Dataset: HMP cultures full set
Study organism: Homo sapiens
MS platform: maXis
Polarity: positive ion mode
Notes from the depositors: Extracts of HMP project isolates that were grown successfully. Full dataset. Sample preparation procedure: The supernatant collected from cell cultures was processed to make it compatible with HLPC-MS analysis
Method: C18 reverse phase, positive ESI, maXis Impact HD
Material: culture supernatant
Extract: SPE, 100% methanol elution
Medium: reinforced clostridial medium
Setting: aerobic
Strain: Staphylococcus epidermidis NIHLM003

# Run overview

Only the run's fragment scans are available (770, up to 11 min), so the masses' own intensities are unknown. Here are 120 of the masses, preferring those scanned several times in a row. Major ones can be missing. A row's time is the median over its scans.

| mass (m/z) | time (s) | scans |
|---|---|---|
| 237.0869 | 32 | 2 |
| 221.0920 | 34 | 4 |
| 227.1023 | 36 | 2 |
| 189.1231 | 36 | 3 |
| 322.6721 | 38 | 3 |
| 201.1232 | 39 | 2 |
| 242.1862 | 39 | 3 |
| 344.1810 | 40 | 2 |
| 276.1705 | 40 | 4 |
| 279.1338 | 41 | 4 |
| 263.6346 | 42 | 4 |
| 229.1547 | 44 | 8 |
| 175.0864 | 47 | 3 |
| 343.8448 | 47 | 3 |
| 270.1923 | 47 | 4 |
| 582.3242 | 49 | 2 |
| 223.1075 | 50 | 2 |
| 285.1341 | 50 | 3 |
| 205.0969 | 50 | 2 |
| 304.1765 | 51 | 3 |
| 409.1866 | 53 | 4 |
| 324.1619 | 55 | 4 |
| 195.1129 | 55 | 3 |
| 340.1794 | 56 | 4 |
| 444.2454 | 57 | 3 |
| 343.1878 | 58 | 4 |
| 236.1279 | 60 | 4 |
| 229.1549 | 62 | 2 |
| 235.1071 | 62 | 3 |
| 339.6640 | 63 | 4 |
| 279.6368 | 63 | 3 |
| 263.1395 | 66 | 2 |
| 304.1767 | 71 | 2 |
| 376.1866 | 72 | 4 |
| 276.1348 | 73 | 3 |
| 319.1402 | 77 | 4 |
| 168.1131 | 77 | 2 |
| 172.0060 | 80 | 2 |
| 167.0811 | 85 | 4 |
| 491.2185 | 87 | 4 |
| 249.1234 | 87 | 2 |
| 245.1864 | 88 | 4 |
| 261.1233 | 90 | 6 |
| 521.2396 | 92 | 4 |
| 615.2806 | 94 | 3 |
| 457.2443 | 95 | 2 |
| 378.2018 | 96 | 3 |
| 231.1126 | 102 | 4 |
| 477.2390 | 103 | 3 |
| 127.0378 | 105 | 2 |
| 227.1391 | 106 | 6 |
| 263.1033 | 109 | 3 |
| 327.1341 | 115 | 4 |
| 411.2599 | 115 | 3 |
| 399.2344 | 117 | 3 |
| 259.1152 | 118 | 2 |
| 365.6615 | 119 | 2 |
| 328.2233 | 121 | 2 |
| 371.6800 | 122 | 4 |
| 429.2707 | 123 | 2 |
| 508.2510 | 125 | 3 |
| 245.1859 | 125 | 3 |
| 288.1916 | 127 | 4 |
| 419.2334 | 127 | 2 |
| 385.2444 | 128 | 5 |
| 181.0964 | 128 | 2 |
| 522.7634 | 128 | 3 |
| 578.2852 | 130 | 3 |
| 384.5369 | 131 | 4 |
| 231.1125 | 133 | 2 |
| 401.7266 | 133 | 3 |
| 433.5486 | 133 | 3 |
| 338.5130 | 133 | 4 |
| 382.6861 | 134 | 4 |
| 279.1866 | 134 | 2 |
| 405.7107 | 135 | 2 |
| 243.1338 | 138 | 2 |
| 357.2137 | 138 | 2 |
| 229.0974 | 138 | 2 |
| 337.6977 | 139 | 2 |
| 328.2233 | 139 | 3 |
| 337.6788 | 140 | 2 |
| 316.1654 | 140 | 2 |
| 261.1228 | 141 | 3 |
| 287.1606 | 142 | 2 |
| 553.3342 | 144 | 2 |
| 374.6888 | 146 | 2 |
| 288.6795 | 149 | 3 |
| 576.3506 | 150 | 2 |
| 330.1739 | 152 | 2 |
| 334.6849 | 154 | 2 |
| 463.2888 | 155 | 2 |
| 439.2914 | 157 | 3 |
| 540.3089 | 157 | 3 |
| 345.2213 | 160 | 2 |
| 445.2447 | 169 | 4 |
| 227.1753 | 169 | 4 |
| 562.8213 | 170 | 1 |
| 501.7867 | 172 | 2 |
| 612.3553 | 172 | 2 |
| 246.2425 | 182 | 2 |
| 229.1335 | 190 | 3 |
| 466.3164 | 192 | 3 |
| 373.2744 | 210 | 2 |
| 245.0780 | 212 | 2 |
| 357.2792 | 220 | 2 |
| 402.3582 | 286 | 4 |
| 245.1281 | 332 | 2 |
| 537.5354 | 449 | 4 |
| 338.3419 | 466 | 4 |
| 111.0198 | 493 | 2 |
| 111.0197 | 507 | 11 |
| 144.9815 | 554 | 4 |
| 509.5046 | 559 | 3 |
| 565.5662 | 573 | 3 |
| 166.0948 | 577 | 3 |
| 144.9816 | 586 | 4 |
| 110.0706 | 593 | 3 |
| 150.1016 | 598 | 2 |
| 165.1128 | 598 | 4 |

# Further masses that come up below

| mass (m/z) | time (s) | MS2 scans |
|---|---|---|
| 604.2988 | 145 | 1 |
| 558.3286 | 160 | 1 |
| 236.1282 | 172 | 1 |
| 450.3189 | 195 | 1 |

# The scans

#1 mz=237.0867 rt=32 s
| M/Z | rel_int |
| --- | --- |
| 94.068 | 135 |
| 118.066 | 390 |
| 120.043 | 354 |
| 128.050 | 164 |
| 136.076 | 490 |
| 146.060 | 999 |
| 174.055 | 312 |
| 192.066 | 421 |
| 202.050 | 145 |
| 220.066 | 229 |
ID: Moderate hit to Formylkynurenine, NC(CC(=O)c1ccccc1NC=O)C(=O)O; C11H12N2O4 as [M+H]+. The formula is firmer than the structure.
Annotated peaks: 202.050 C11H8NO3+ (loss of H2O + NH3); 192.066 C10H10NO3+ (loss of CH3NO); 174.055 C10H8NO2+ (loss of CH5NO2); 146.060 C9H8NO+ (loss of C2H5NO3); 136.076 C8H10NO+ (loss of C3H3NO3); 120.043 C7H6NO+ (loss of C4H7NO3); 118.066 C8H8N+ (loss of C3H5NO4)

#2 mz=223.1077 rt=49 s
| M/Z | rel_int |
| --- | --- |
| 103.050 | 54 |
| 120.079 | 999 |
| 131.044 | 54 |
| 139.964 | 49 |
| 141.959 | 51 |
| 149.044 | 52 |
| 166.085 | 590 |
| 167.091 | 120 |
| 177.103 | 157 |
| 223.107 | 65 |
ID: Likely Glycyl-phenylalanine, NCC(=O)NC(Cc1ccccc1)C(=O)O or a close isomer (C11H14N2O3, [M+H]+). This scan alone may not settle the call.
Annotated peaks: 223.107 precursor; 166.085 C9H12NO2+ (loss of C2H3NO); 131.044 C4H7N2O3+ (loss of C7H8); 103.050 C3H7N2O2+ (loss of C8H8O)

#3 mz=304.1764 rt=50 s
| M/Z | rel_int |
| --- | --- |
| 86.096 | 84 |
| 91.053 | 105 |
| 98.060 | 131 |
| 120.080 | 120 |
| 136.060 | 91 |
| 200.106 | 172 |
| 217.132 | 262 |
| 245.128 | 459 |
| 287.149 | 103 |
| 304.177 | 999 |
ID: Likely N=C(N)NCCCC1NC(=O)C(Cc2ccccc2)NC1=O or a close isomer (C15H21N5O2, [M+H]+). Likely class: Carboxylic acids and derivatives.
Annotated peaks: 304.177 precursor; 287.149 C15H19N4O2+ (loss of NH3); 245.128 C14H17N2O2+ (loss of CH5N3); 217.132 C13H17N2O+ (loss of C2H5N3O); 200.106 C13H14NO+ (loss of C2H8N4O); 98.060 C5H8NO+; 91.053 C7H7+; 86.096 C5H12N+

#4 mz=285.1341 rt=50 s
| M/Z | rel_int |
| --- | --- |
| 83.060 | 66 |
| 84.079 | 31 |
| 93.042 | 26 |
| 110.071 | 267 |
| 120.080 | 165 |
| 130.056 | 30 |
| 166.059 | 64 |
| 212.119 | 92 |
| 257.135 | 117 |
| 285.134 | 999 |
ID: Tentatively CYCLO(-HIS-PHE), O=C1NC(Cc2cnc[nH]2)C(=O)NC1Cc1ccccc1 or a related isomer (C15H16N4O2, [M+H]+).
Annotated peaks: 285.134 precursor; 166.059 C7H8N3O2+ (loss of C8H9N); 110.071 C5H8N3+ (loss of C10H9NO2); 83.060 C4H7N2+

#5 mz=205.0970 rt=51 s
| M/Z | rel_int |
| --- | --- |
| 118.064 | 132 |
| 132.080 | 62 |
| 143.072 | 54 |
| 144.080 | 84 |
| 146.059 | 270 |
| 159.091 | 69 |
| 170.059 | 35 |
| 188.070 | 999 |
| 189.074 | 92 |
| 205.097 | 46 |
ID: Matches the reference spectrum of Tryptophan. Formula C11H12N2O2, ion [M+H]+, structure [nH]1cc(CC(N)C(=O)O)c2ccccc12. The spectrum does not separate it from O=C(O)CNCc1c[nH]c2ccccc12.
Annotated peaks: 205.097 precursor; 188.070 C11H10NO2+ (loss of NH3); 170.059 C11H8NO+ (loss of H2O + NH3); 159.091 C10H11N2+ (loss of CH2O2); 146.059 C9H8NO+ (loss of C2H5NO); 144.080 C10H10N+ (loss of CH3NO2); 132.080 C9H10N+ (loss of C2H3NO2); 118.064 C8H8N+ (loss of C3H5NO2)

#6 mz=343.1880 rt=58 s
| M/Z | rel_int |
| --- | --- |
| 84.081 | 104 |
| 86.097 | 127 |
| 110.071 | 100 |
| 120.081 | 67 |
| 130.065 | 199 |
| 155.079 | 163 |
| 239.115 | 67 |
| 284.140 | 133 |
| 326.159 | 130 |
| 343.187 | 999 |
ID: Tentatively NC(N)=NCCCC1NC(=O)C(Cc2c[nH]c3ccccc23)NC1=O or a related isomer (C17H22N6O2, [M+H]+). Likely class: Indoles and derivatives. This scan alone may not settle the call.
Annotated peaks: 343.187 precursor; 326.159 C17H20N5O2+ (loss of NH3); 284.140 C16H18N3O2+ (loss of CH5N3); 239.115 C13H13N5+•; 155.079 C5H9N5O+•; 130.065 C9H8N+; 110.071 C5H8N3+; 86.097 C5H12N+; 84.081 C5H10N+

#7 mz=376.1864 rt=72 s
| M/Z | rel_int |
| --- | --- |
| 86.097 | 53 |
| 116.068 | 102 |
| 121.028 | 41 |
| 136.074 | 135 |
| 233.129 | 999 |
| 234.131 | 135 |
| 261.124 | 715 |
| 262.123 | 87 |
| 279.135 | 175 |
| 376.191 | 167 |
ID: Likely Pro-Tyr-Pro, O=C(NC(Cc1ccc(O)cc1)C(=O)N1CCCC1C(=O)O)C1CCCN1 or a close isomer (C19H25N3O5, [M+H]+).
Annotated peaks: 279.135 C14H19N2O4+ (loss of C5H7NO); 262.123 C18H16NO+; 261.124 C14H17N2O3+ (loss of C5H9NO2); 233.129 C13H17N2O2+ (loss of C6H9NO3); 121.028 C7H5O2+; 86.097 C5H12N+

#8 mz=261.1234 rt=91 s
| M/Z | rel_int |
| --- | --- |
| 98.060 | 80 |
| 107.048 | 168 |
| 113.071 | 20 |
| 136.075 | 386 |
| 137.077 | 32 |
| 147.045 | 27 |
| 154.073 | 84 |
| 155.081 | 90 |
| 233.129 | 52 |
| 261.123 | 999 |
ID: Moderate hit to cyclo(tyrosyl-prolyl), O=C1C(Cc2ccc(O)cc2)N=C(O)C2CCCN12; C14H16N2O3 as [M+H]+. The formula is firmer than the structure.
Annotated peaks: 261.123 precursor; 233.129 C13H17N2O2+ (loss of CO); 155.081 C7H11N2O2+ (loss of C7H6O); 154.073 C7H10N2O2+•; 147.045 C9H7O2+ (loss of C5H10N2O); 136.075 C8H10NO+ (loss of C6H7NO2); 113.071 C5H9N2O+ (loss of C9H8O2); 107.048 C7H7O+ (loss of C7H10N2O2); 98.060 C5H8NO+ (loss of C9H9NO2)

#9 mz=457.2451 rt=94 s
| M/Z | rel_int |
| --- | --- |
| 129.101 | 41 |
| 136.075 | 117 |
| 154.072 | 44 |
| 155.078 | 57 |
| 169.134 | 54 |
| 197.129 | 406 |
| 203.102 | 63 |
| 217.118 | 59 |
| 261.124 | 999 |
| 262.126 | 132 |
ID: Tentatively Mabetailiamide, CC(C)C1NC(=O)C2CCCN2C(=O)C(Cc2ccc(O)cc2)NC(=O)C2CCCN2C1=O or a related isomer (C24H32N4O5, [M+H]+).
Annotated peaks: 261.124 C14H17N2O3+ (loss of C10H16N2O2); 217.118 C9H17N2O4+; 203.102 C8H15N2O4+; 197.129 C10H17N2O2+; 169.134 C9H17N2O+; 136.075 C8H10NO+; 129.101 C6H13N2O+

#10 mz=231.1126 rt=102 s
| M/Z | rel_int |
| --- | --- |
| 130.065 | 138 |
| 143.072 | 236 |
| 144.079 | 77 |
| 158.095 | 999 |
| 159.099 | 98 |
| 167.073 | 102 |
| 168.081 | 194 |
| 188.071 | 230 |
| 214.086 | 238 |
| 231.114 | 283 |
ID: Tetrahydroharman-3-carboxylic acid, C13H14N2O2, [M+H]+, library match (level 2). SMILES CC1NC(C(=O)O)Cc2c1[nH]c1ccccc21.
Annotated peaks: 231.114 precursor; 214.086 C13H12NO2+ (loss of NH3); 188.071 C11H10NO2+ (loss of C2H5N); 168.081 C12H10N+ (loss of CH5NO2); 167.073 C12H9N+•; 158.095 C11H12N+ (loss of C2H3NO2); 143.072 C10H9N+•; 130.065 C9H8N+ indolylmethyl (quinolinium)

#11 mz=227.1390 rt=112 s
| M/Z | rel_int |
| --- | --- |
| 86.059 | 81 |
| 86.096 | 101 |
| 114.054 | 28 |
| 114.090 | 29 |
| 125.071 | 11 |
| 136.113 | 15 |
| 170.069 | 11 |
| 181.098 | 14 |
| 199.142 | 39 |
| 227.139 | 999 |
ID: Neutral formula C11H18N2O3 ([M+H]+); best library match cyclo(L-Leu-L-4-Hyp), SMILES CC(C)CC1NC(=O)C2CC(O)CN2C1=O. Stereochemistry is not determined.
Annotated peaks: 227.139 precursor; 199.142 C10H19N2O2+ (loss of CO); 136.113 C9H14N+ (loss of C2H5NO3); 114.090 C6H12NO+ (loss of C5H7NO2); 114.054 C5H8NO2+ (loss of C6H11NO); 86.096 C5H12N+ (loss of C6H7NO3); 86.059 C4H8NO+ (loss of C7H11NO2)

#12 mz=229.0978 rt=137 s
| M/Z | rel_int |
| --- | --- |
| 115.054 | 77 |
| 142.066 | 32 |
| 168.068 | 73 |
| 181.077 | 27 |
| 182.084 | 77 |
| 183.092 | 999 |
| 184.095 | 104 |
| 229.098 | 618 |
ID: Likely CC1=NC(C(=O)O)Cc2c1[nH]c1ccccc21 (C13H12N2O2, [M+H]+).
Annotated peaks: 229.098 precursor; 183.092 C12H11N2+ (loss of CH2O2); 115.054 C9H7+ (loss of C4H6N2O2)
Candidates for C13H12N2O2 [M+H]+, with the chance of each: 0.72 CC1=NC(C(=O)O)Cc2c1[nH]c1ccccc21; 0.28 not listed

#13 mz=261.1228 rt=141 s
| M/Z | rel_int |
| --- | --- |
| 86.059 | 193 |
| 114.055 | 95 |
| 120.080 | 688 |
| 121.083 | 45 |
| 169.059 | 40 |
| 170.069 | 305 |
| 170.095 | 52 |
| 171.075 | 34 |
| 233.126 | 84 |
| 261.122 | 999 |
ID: Tentative: cyclo(Phe-4-Hyp) (C14H16N2O3, [M+H]+), O=C1NC(Cc2ccccc2)C(=O)N2CC(O)CC12, or a close isomer.
Annotated peaks: 261.122 precursor; 233.126 C13H17N2O2+ (loss of CO); 170.069 C7H10N2O3+•; 114.055 C5H8NO2+ (loss of C9H9NO)

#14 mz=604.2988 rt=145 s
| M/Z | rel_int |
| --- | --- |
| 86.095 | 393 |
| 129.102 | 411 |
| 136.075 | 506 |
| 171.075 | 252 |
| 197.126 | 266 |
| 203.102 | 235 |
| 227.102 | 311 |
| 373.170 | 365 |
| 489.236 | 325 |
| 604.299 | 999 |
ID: Tentatively beta-casochemotide-1, CC(C)C(NC(=O)C1CCCN1C(=O)C(N)Cc1ccc(O)cc1)C(=O)NC(CCC(=O)O)C(=O)N1CCCC1C(=O)O or a related isomer (C29H41N5O9, [M+H]+). This scan alone may not settle the call.
Annotated peaks: 604.299 precursor; 373.170 C15H25N4O7+; 227.102 C10H15N2O4+; 203.102 C8H15N2O4+; 197.126 C8H15N5O+•; 171.075 C7H11N2O3+; 136.075 C8H10NO+; 129.102 C6H13N2O+; 86.095 C5H12N+
Candidates for C29H41N5O9 [M+H]+, with the chance of each: 0.21 beta-casochemotide-1, CC(C)C(NC(=O)C1CCCN1C(=O)C(N)Cc1ccc(O)cc1)C(=O)NC(CCC(=O)O)C(=O)N1CCCC1C(=O)O; 0.79 not listed

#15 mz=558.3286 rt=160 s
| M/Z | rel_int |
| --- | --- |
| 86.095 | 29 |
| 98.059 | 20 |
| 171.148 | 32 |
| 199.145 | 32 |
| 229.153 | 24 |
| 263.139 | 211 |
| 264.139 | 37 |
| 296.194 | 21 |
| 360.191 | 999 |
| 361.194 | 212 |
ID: Likely CC(C)C(N)C(=O)NC(C(=O)N1CCCC1C(=O)N1CCCC1C(=O)NC(Cc1ccccc1)C(=O)O)C(C)C or a close isomer (C29H43N5O6, [M+H]+). Likely class: Polypeptides.
Annotated peaks: 360.191 C19H26N3O4+ (loss of C10H18N2O2); 263.139 C14H19N2O3+

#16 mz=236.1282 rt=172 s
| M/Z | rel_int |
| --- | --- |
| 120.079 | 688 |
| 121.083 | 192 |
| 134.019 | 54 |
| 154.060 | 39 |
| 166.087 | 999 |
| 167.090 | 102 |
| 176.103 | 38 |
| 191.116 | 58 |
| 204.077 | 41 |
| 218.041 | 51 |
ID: [M+H]+ of Phe-C4:0 (C13H17NO3); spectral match. CCCC(=O)NC(Cc1ccccc1)C(=O)O.
Annotated peaks: 166.087 C9H12NO2+ from *NC(Cc1ccccc1)C(=O)O

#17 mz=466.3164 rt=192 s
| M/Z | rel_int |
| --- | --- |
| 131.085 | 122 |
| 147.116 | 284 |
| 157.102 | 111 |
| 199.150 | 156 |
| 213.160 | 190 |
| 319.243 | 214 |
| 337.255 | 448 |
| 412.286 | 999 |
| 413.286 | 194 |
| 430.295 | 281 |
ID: [M+H]+ of C26H43NO6: glycocholic acid, CC(CCC(=O)NCC(=O)O)C1CCC2C3C(O)CC4CC(O)CCC4(C)C3CC(O)C12C, or an isomer much like it.
Annotated peaks: 430.295 C26H40NO4+ (loss of 2 H2O); 413.286 C23H41O6+ (loss of C3H3N); 412.286 C26H38NO3+ (loss of 3 H2O); 319.243 C24H31+; 157.102 C12H13+; 147.116 C11H15+; 131.085 C10H11+
Candidates for C26H43NO6 [M+H]+, with the chance of each: 0.44 glycocholic acid, CC(CCC(=O)NCC(=O)O)C1CCC2C3C(O)CC4CC(O)CCC4(C)C3CC(O)C12C; 0.11 CC(CCC(=O)NCC(=O)O)C1CCC2C3(O)CCC4CC(O)CCC4(C)C3CC(O)C12C; 0.07 glycohyocholic acid, CC(CCC(=O)NCC(=O)O)C1CCC2C3C(O)C(O)C4CC(O)CCC4(C)C3CCC12C; 0.04 CC(CCC(=O)NCC(=O)O)C1CCC2C3CC(O)C4CC(O)CCC4(C)C3CC(O)C12C; 0.03 CC(CCC(=O)O)C1CCC2C3C(O)CC4CC(O)CC(C(=O)CN)C4(C)C3CC(O)C12C; 0.31 not listed

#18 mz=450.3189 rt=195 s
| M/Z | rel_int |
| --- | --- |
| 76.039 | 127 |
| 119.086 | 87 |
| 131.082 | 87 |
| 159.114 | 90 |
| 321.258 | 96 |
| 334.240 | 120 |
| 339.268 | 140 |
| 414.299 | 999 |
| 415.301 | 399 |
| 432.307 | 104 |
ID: Tentatively glycodeoxycholic acid, CC(CCC(=O)NCC(=O)O)C1CCC2C3CCC4CC(O)CCC4(C)C3CC(O)C12C or a related isomer (C26H43NO5, [M+H]+). Likely class: Steroids and steroid derivatives.
Annotated peaks: 432.307 C26H42NO4+ (loss of H2O); 414.299 C26H40NO3+ (loss of 2 H2O); 339.268 C24H35O+; 321.258 C24H33+; 119.086 C9H11+; 76.039 C2H6NO2+
Candidates for C26H43NO5 [M+H]+, with the chance of each: 0.25 glycodeoxycholic acid, CC(CCC(=O)NCC(=O)O)C1CCC2C3CCC4CC(O)CCC4(C)C3CC(O)C12C; 0.03 Glycohyodeoxycholic acid, CC(CCC(=O)NCC(=O)O)C1CCC2C3CC(O)C4CC(O)CCC4(C)C3CCC12C; 0.72 not listed

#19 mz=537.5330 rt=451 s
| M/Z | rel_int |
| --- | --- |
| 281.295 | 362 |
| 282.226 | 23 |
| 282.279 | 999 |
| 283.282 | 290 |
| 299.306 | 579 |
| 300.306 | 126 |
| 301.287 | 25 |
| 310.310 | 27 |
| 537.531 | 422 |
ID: Tentatively N-[2-(hexadecanoylamino)ethyl]hexadecanamide, CCCCCCCCCCCCCCCC(=O)NCCNC(=O)CCCCCCCCCCCCCCC or a related isomer (C34H68N2O2, [M+H]+).
Annotated peaks: 537.531 precursor; 299.306 C18H39N2O+; 282.279 C18H36NO+; 281.295 C18H37N2+

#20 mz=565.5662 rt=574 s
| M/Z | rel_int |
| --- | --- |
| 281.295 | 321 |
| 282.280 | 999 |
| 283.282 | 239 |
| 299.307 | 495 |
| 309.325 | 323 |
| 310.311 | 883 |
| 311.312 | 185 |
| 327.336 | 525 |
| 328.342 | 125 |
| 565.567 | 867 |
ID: Likely N-[2-(hexadecanoylamino)ethyl]octadecanamide, CCCCCCCCCCCCCCCCCC(=O)NCCNC(=O)CCCCCCCCCCCCCCC or a close isomer (C36H72N2O2, [M+H]+).
Annotated peaks: 565.567 precursor; 327.336 C20H43N2O+; 310.311 C20H40NO+; 309.325 C20H41N2+; 299.307 C18H39N2O+; 282.280 C18H36NO+; 281.295 C18H37N2+

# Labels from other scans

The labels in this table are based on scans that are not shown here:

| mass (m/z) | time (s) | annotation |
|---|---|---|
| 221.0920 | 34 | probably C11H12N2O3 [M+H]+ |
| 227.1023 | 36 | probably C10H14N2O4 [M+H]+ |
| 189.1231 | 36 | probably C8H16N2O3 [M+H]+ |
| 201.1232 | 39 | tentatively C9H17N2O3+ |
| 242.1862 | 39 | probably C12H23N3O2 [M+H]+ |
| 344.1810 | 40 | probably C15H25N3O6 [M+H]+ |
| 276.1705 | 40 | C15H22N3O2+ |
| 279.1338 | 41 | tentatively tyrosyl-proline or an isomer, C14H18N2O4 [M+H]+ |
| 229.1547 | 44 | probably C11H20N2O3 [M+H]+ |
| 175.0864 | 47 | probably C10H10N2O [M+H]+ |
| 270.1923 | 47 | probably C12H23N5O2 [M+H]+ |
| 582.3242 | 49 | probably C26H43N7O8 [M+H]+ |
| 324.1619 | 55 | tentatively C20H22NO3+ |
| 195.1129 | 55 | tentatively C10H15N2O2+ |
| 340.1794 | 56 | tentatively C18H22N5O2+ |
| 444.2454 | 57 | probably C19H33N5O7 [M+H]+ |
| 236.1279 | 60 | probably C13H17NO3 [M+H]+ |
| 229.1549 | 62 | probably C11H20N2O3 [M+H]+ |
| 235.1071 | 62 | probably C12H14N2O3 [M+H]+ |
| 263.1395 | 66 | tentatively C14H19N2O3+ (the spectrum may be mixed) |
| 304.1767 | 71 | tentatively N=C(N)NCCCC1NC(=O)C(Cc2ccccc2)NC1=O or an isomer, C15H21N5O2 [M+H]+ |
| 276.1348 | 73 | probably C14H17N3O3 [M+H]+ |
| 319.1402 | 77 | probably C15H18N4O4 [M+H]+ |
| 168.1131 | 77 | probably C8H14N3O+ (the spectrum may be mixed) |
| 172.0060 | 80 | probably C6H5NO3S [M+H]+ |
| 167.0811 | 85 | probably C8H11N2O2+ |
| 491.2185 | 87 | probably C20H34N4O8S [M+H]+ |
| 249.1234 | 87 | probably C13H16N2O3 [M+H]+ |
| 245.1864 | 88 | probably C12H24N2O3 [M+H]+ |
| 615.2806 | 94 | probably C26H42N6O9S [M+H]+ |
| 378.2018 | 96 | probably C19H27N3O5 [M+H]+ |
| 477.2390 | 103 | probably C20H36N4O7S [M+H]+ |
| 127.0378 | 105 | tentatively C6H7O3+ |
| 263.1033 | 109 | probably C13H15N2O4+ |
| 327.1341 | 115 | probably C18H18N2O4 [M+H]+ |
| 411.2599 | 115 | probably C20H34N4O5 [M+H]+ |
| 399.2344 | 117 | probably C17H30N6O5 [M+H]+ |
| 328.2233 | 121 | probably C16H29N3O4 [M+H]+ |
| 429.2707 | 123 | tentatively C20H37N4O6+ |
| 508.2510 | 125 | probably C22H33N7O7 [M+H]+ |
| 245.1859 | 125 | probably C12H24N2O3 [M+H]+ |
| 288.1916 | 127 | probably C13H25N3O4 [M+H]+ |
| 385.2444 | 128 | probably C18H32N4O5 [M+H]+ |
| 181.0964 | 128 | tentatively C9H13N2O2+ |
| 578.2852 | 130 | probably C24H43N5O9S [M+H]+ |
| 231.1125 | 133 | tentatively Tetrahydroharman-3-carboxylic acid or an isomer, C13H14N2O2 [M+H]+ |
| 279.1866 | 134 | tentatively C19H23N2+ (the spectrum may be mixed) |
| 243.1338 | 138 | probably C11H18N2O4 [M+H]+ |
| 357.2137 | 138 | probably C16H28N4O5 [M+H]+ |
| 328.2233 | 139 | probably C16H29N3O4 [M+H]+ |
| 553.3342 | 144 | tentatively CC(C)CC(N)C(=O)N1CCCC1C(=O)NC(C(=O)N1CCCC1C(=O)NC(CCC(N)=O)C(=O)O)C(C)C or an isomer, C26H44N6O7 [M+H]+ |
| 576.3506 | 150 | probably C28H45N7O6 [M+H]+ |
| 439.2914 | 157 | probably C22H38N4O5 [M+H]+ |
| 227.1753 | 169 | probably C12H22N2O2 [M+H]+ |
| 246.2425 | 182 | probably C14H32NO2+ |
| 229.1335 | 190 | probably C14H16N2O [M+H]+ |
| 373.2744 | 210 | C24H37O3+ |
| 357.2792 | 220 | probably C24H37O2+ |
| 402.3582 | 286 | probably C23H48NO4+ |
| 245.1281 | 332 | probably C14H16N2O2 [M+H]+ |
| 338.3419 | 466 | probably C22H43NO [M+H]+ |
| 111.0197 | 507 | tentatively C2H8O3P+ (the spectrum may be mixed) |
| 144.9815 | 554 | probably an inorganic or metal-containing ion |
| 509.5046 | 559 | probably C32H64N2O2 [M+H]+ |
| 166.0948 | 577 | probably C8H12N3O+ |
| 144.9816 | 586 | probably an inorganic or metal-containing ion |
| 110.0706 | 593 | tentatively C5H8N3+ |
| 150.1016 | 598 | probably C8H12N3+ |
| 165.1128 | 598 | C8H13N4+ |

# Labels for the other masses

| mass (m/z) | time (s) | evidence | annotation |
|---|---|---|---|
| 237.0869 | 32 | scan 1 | tentatively Formylkynurenine or an isomer, C11H12N2O4 [M+H]+ |
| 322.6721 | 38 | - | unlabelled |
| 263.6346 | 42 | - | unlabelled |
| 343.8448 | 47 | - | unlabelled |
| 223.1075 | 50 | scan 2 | likely Glycyl-phenylalanine or an isomer, C11H14N2O3 [M+H]+ |
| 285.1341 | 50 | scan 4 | tentatively CYCLO(-HIS-PHE) or an isomer, C15H16N4O2 [M+H]+ |
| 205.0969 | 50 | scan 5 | putatively Tryptophan or an isomer, C11H12N2O2 [M+H]+ |
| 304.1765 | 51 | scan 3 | likely N=C(N)NCCCC1NC(=O)C(Cc2ccccc2)NC1=O or an isomer, C15H21N5O2 [M+H]+ |
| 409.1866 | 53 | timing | probably [2M+H]+ of the molecule that gives 205.0969 (putatively Tryptophan or an isomer) |
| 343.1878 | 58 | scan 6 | tentatively NC(N)=NCCCC1NC(=O)C(Cc2c[nH]c3ccccc23)NC1=O or an isomer, C17H22N6O2 [M+H]+ |
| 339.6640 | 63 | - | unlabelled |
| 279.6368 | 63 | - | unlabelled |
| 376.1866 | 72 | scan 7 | likely Pro-Tyr-Pro or an isomer, C19H25N3O5 [M+H]+ |
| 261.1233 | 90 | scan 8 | tentatively cyclo(tyrosyl-prolyl) or an isomer, C14H16N2O3 [M+H]+ |
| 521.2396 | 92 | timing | probably [2M+H]+ of the molecule that gives 261.1233 (tentatively cyclo(tyrosyl-prolyl) or an isomer) |
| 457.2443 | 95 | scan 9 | tentatively Mabetailiamide or an isomer, C24H32N4O5 [M+H]+ |
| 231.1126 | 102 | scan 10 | putatively Tetrahydroharman-3-carboxylic acid, C13H14N2O2 [M+H]+ |
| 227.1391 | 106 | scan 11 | putatively cyclo(L-Leu-L-4-Hyp) or an isomer, C11H18N2O3 [M+H]+ |
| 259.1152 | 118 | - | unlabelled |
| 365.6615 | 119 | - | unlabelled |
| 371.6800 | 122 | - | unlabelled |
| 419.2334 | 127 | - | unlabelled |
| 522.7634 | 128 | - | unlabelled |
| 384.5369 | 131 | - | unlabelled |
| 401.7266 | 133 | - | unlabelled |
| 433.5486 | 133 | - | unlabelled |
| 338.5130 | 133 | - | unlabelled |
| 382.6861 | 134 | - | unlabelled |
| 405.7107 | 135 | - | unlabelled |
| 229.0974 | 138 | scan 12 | likely CC1=NC(C(=O)O)Cc2c1[nH]c1ccccc21, C13H12N2O2 [M+H]+ |
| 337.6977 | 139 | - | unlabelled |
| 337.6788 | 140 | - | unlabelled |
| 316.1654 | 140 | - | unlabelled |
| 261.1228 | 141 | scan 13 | tentatively cyclo(Phe-4-Hyp) or an isomer, C14H16N2O3 [M+H]+ |
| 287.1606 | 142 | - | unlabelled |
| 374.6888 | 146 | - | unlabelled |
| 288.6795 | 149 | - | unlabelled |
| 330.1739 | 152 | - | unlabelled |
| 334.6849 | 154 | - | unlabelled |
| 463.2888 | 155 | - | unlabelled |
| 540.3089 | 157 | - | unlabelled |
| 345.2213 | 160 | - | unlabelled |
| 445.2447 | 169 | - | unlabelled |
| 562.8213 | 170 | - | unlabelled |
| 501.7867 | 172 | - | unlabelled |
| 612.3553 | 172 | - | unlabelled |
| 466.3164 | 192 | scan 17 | glycocholic acid or an isomer, C26H43NO6 [M+H]+ |
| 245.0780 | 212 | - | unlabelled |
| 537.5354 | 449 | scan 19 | tentatively N-[2-(hexadecanoylamino)ethyl]hexadecanamide or an isomer, C34H68N2O2 [M+H]+, usually a lab contaminant |
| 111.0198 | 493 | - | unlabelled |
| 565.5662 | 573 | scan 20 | likely N-[2-(hexadecanoylamino)ethyl]octadecanamide or an isomer, C36H72N2O2 [M+H]+, usually a lab contaminant |
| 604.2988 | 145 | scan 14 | tentatively beta-casochemotide-1 or an isomer, C29H41N5O9 [M+H]+ |
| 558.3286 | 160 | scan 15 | likely CC(C)C(N)C(=O)NC(C(=O)N1CCCC1C(=O)N1CCCC1C(=O)NC(Cc1ccccc1)C(=O)O)C(C)C or an isomer, C29H43N5O6 [M+H]+ |
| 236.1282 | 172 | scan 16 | putatively Phe-C4:0, C13H17NO3 [M+H]+ |
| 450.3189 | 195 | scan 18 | tentatively glycodeoxycholic acid or an isomer, C26H43NO5 [M+H]+ |

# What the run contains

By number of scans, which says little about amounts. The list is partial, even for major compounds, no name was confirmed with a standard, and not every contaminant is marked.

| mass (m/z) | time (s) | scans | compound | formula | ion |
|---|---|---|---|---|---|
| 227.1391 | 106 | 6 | putatively cyclo(L-Leu-L-4-Hyp) or an isomer | C11H18N2O3 | [M+H]+ |
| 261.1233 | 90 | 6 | tentatively cyclo(tyrosyl-prolyl) or an isomer | C14H16N2O3 | [M+H]+ |
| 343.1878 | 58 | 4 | tentatively NC(N)=NCCCC1NC(=O)C(Cc2c[nH]c3ccccc23)NC1=O or an isomer | C17H22N6O2 | [M+H]+ |
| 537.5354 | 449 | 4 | tentatively N-[2-(hexadecanoylamino)ethyl]hexadecanamide or an isomer, usually a lab contaminant | C34H68N2O2 | [M+H]+ |
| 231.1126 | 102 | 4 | putatively Tetrahydroharman-3-carboxylic acid | C13H14N2O2 | [M+H]+ |
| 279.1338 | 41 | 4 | tentatively tyrosyl-proline or an isomer | C14H18N2O4 | [M+H]+ |
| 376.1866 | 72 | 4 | likely Pro-Tyr-Pro or an isomer | C19H25N3O5 | [M+H]+ |
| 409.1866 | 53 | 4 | putatively Tryptophan or an isomer | C11H12N2O2 | probably [2M+H]+ |
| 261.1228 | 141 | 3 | tentatively cyclo(Phe-4-Hyp) or an isomer | C14H16N2O3 | [M+H]+ |
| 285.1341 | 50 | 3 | tentatively CYCLO(-HIS-PHE) or an isomer | C15H16N4O2 | [M+H]+ |
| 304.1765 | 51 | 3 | likely N=C(N)NCCCC1NC(=O)C(Cc2ccccc2)NC1=O or an isomer | C15H21N5O2 | [M+H]+ |
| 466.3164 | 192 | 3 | glycocholic acid or an isomer | C26H43NO6 | [M+H]+ |
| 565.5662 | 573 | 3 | likely N-[2-(hexadecanoylamino)ethyl]octadecanamide or an isomer, usually a lab contaminant | C36H72N2O2 | [M+H]+ |
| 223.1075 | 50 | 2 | likely Glycyl-phenylalanine or an isomer | C11H14N2O3 | [M+H]+ |
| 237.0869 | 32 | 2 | tentatively Formylkynurenine or an isomer | C11H12N2O4 | [M+H]+ |
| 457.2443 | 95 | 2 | tentatively Mabetailiamide or an isomer | C24H32N4O5 | [M+H]+ |
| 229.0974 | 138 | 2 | likely CC1=NC(C(=O)O)Cc2c1[nH]c1ccccc21 | C13H12N2O2 | [M+H]+ |
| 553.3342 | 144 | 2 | tentatively CC(C)CC(N)C(=O)N1CCCC1C(=O)NC(C(=O)N1CCCC1C(=O)NC(CCC(N)=O)C(=O)O)C(C)C or an isomer | C26H44N6O7 | [M+H]+ |
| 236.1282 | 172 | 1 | putatively Phe-C4:0 | C13H17NO3 | [M+H]+ |
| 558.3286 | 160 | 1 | likely CC(C)C(N)C(=O)NC(C(=O)N1CCCC1C(=O)N1CCCC1C(=O)NC(Cc1ccccc1)C(=O)O)C(C)C or an isomer | C29H43N5O6 | [M+H]+ |
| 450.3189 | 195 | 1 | tentatively glycodeoxycholic acid or an isomer | C26H43NO5 | [M+H]+ |
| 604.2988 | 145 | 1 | tentatively beta-casochemotide-1 or an isomer | C29H41N5O9 | [M+H]+ |